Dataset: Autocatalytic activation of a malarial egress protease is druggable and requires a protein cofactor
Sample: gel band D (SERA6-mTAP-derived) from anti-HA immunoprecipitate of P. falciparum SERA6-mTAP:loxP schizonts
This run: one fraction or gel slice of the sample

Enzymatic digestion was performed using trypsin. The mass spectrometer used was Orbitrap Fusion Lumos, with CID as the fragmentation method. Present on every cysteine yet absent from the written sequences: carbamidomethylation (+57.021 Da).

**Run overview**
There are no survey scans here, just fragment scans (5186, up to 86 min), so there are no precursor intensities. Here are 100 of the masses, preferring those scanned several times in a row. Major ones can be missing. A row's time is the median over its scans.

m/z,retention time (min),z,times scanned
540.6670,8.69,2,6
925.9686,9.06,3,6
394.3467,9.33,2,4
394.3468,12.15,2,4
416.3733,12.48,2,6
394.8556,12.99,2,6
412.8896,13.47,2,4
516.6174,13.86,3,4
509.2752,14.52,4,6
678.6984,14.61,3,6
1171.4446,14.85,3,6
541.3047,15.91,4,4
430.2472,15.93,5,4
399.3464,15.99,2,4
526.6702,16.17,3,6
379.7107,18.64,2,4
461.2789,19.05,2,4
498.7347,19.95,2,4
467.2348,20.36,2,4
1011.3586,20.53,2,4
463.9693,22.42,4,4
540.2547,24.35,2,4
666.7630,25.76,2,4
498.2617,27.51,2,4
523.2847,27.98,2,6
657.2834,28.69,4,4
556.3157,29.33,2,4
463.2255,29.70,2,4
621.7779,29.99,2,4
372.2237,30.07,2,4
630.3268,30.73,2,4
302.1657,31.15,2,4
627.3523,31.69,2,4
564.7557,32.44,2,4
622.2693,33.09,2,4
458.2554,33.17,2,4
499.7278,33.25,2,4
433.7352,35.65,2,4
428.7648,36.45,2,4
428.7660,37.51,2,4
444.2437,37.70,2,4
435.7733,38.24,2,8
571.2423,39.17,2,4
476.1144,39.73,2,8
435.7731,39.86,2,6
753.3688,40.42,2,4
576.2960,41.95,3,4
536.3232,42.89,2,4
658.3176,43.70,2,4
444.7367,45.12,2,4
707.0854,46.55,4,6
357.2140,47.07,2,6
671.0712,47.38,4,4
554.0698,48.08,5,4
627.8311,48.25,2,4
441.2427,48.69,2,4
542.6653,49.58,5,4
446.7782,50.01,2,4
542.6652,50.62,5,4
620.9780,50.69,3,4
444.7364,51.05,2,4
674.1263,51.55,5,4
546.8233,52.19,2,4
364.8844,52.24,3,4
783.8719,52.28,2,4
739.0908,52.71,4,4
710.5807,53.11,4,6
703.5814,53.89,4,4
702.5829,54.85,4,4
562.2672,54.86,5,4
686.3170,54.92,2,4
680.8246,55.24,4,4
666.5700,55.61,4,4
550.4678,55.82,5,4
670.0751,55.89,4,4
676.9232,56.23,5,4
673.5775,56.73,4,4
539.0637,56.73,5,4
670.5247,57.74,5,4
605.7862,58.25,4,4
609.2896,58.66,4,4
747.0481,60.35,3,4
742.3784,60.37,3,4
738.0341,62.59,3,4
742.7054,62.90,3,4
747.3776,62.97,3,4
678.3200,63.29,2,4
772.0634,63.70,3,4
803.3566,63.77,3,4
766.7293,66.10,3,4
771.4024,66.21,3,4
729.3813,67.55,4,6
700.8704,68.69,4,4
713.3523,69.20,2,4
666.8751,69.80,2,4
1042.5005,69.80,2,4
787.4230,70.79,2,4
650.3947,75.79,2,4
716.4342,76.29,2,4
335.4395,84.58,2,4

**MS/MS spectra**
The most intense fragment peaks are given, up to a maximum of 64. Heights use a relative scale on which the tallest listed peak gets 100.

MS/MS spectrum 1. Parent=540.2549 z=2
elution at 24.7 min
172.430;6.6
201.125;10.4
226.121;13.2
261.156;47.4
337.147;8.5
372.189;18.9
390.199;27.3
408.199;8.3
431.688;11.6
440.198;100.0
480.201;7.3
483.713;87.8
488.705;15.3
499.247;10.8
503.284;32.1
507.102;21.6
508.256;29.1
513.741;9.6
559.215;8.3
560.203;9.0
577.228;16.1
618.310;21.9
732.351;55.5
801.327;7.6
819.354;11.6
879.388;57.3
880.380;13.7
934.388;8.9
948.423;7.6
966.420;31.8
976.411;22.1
Candidate: LSM(+15.99)NDLENK (confidence 99%)
Annotation: {"b2": 201.13, "y2": 261.16, "y3-H2O": 372.19, "y3": 390.20, "y7-CH4SO++": 408.20, "y7-NH3++": 431.69, "y7++": 440.20, "y8++": 483.71, "y4": 503.28, "precursor-CH4SO++": 508.26, "b5-H2O": 559.22, "b5-NH3": 560.20, "b5": 577.23, "y5": 618.31, "y6": 732.35, "b7": 819.35, "y7": 879.39, "y8": 966.42}

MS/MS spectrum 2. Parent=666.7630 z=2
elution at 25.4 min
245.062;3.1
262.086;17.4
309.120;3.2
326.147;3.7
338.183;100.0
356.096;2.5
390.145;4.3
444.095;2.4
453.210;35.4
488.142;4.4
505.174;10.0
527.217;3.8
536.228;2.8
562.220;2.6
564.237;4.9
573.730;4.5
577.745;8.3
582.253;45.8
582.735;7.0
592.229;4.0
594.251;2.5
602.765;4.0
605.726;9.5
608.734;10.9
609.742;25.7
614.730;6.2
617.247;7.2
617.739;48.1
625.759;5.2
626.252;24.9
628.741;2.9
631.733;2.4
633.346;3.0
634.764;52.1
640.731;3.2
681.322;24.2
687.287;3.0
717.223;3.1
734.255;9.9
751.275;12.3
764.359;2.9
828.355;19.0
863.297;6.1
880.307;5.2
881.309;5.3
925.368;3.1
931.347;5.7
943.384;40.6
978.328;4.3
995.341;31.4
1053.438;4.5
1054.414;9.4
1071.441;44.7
Candidate: NM(+15.99)QDM(+15.99)VEDYR (confidence 99%)
Annotation: {"b2-NH3": 245.06, "b2": 262.09, "b3-CH4SO": 326.15, "y2": 338.18, "b3": 390.15, "y3": 453.21, "b4-NH3": 488.14, "b4": 505.17, "y8-H2O++": 527.22, "y8++": 536.23, "y4-H2O": 564.24, "y9-CH4SO++": 577.75, "y4": 582.25, "y9++": 609.74, "precursor-CH4SO++": 634.76, "y5": 681.32, "b6-NH3": 734.26, "b6": 751.28, "y6-CH4SO": 764.36, "y6": 828.36, "b7-NH3": 863.30, "y7-H2O": 925.37, "b8-CH4SO": 931.35, "y7": 943.38, "b8-NH3": 978.33, "b8": 995.34, "y8-H2O": 1053.44, "y8-NH3": 1054.41, "y8": 1071.44}

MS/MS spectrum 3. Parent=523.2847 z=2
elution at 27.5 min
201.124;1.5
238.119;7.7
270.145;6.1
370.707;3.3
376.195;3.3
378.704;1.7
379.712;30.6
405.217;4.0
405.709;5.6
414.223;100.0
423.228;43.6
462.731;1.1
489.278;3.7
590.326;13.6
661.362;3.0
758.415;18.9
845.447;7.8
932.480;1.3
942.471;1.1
Candidate: LSSPATLNSR (confidence 99%)
Annotation: {"b2": 201.12, "b3-H2O": 270.15, "y7-H2O++": 370.71, "y3": 376.20, "y7++": 379.71, "y8-H2O++": 414.22, "y8++": 423.23, "y4": 489.28, "y5": 590.33, "y6": 661.36, "y7": 758.42, "y8": 845.45, "y9": 932.48}

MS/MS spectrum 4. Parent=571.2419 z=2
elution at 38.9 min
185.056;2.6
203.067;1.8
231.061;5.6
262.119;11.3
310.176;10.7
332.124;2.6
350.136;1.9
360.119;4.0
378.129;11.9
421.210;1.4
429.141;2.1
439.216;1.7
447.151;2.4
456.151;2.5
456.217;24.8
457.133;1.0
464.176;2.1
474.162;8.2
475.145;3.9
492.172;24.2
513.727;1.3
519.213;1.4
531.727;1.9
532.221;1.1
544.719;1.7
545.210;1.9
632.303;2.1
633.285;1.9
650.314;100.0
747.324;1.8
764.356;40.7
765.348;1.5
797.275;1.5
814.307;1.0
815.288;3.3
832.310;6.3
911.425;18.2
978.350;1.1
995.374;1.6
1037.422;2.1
Candidate: DDFNPNEYK (confidence 99%)
Annotation: {"a2": 203.07, "b2": 231.06, "internal FN": 262.12, "y2": 310.18, "a3": 350.14, "b3-H2O": 360.12, "b3": 378.13, "y3-H2O": 421.21, "y3": 439.22, "y7++": 456.22, "a4": 464.18, "b4-H2O": 474.16, "b4-NH3": 475.15, "b4": 492.17, "y8++": 513.73, "y5-H2O": 632.30, "y5-NH3": 633.29, "y5": 650.31, "y6-NH3": 747.32, "y6": 764.36, "b7-H2O": 814.31, "b7-NH3": 815.29, "b7": 832.31, "y7": 911.43, "b8-NH3": 978.35, "b8": 995.37}

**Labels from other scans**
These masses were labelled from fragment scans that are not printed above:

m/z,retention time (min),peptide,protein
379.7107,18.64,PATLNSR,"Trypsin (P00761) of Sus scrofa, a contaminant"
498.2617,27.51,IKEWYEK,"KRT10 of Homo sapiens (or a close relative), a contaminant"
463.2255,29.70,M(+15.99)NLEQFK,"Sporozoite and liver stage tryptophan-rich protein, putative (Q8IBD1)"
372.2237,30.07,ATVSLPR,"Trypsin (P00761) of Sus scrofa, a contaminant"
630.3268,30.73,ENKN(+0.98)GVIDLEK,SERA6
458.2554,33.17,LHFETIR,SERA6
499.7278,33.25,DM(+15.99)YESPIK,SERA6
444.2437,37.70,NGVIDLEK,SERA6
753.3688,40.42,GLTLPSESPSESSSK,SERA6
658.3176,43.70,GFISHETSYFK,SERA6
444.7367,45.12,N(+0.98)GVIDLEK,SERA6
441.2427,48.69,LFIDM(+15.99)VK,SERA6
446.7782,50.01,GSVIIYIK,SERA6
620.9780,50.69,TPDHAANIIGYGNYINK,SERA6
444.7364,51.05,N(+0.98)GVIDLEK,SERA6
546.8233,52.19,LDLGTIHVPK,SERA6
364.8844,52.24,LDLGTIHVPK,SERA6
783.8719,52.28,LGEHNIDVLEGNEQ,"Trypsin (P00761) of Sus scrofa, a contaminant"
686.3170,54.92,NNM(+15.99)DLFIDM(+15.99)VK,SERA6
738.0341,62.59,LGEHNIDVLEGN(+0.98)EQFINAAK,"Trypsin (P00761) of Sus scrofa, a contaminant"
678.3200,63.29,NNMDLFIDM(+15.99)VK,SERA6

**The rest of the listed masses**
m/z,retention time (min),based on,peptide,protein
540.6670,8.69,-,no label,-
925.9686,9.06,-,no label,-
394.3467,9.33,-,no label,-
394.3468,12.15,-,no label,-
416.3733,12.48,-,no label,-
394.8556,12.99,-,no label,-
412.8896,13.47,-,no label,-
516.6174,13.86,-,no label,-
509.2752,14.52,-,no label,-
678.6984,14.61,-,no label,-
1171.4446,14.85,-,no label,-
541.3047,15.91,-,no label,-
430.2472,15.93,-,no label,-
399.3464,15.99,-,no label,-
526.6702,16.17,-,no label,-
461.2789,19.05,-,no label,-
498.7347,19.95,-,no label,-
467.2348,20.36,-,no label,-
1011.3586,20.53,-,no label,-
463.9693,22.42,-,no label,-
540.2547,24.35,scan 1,LSM(+15.99)NDLENK,Ring-infected erythrocyte surface antigen (Q8I0U6)
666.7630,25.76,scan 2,NM(+15.99)QDM(+15.99)VEDYR,"KRT1 of Homo sapiens (or a close relative), a contaminant"
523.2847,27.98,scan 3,LSSPATLNSR,"Trypsin (P00761) of Sus scrofa, a contaminant"
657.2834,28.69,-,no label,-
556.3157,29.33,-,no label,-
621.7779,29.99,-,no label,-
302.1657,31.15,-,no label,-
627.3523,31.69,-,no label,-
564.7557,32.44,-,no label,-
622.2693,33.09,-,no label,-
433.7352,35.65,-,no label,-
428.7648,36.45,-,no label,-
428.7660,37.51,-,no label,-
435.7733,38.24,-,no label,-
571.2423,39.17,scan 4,DDFNPNEYK,SERA6
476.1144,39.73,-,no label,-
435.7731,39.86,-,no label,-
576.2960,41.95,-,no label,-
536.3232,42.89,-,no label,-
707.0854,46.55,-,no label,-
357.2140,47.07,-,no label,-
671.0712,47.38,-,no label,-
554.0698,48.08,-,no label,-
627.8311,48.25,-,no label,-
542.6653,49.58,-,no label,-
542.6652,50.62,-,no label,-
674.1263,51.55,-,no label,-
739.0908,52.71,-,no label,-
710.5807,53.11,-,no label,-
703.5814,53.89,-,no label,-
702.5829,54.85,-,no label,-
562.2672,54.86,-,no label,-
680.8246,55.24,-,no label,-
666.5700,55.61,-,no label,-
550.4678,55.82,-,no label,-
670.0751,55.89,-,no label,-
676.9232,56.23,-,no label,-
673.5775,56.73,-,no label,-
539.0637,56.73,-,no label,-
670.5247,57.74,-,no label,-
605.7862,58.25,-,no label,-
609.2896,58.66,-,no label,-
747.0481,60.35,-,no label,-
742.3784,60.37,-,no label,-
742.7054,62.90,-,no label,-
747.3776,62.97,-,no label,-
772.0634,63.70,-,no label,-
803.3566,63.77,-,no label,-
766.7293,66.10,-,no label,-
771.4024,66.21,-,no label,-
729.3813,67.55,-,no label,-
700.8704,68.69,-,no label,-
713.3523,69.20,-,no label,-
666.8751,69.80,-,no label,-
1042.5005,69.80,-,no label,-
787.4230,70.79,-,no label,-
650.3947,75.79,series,"likely a PEG-type polymer or detergent, one of a series 44.026 Da apart in neutral mass",-
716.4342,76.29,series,"likely a PEG-type polymer or detergent, one of a series 44.026 Da apart in neutral mass",-
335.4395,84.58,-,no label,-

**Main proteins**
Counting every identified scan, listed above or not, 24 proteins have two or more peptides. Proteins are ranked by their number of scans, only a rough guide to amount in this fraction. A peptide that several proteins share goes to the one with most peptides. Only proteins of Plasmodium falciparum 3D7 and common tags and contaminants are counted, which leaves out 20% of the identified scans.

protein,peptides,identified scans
"Serine-repeat antigen protein 6 (SERA6, Q9TY96)",115,315
"Trypsin (P00761, Sus scrofa), a common contaminant",51,193
"Keratin, type II cytoskeletal 1 (KRT1, P04264, Homo sapiens), a common contaminant",32,75
"Sporozoite and liver stage tryptophan-rich protein, putative (PF3D7_0830500, Q8IBD1)",27,62
"Keratin, type I cytoskeletal 10 (KRT10, P13645, Homo sapiens), a common contaminant",15,32
"Keratin, type I cytoskeletal 9 (KRT9, P35527, Homo sapiens), a common contaminant",14,31
"Keratin, type II cytoskeletal 2 epidermal (KRT2, P35908, Homo sapiens), a common contaminant",14,27
"Ring-infected erythrocyte surface antigen (PF3D7_1149200, Q8IHN1)",13,23
"Exported lipase 2 (PF3D7_1001600, Q8IK20)",11,21
"Keratin, type I cytoskeletal 14 (KRT14, P02533, Homo sapiens), a common contaminant",8,17
"Keratin, type II cytoskeletal 6A (KRT6A, P02538, Homo sapiens), a common contaminant",9,16
"Heat shock protein 90 (PF3D7_0708400, Q8IC05)",6,11
"RNA-binding protein, putative (PF3D7_1110400, Q8IIQ7)",4,7
"Ring-infected erythrocyte surface antigen (PF3D7_0102200, Q8I0U6)",3,7
"Keratin, type II cytoskeletal 5 (KRT5, P13647, Homo sapiens), a common contaminant",3,6
"Parasite-infected erythrocyte surface protein (PF3D7_0501200, Q8I488)",3,6
"Membrane associated histidine-rich protein 1 (PF3D7_1370300, C0H5L9)",3,5
"High molecular weight rhoptry protein 3 (RhopH3, Q8I395)",2,4
"Albumin (ALB, P02769, Bos taurus), a common contaminant",2,4
"ATP synthase subunit beta (PF3D7_1235700, Q8I0V2)",2,4
"Antigen 332, DBL-like protein (PF3D7_1149000, Q8IHN4)",2,3
"Elongation factor 2 (PF3D7_1451100, Q8IKW5)",2,3
"Polyubiquitin (PF3D7_1211800, Q7KQK2)",2,3
"Histone H2A (PF3D7_0320900, O97320)",2,3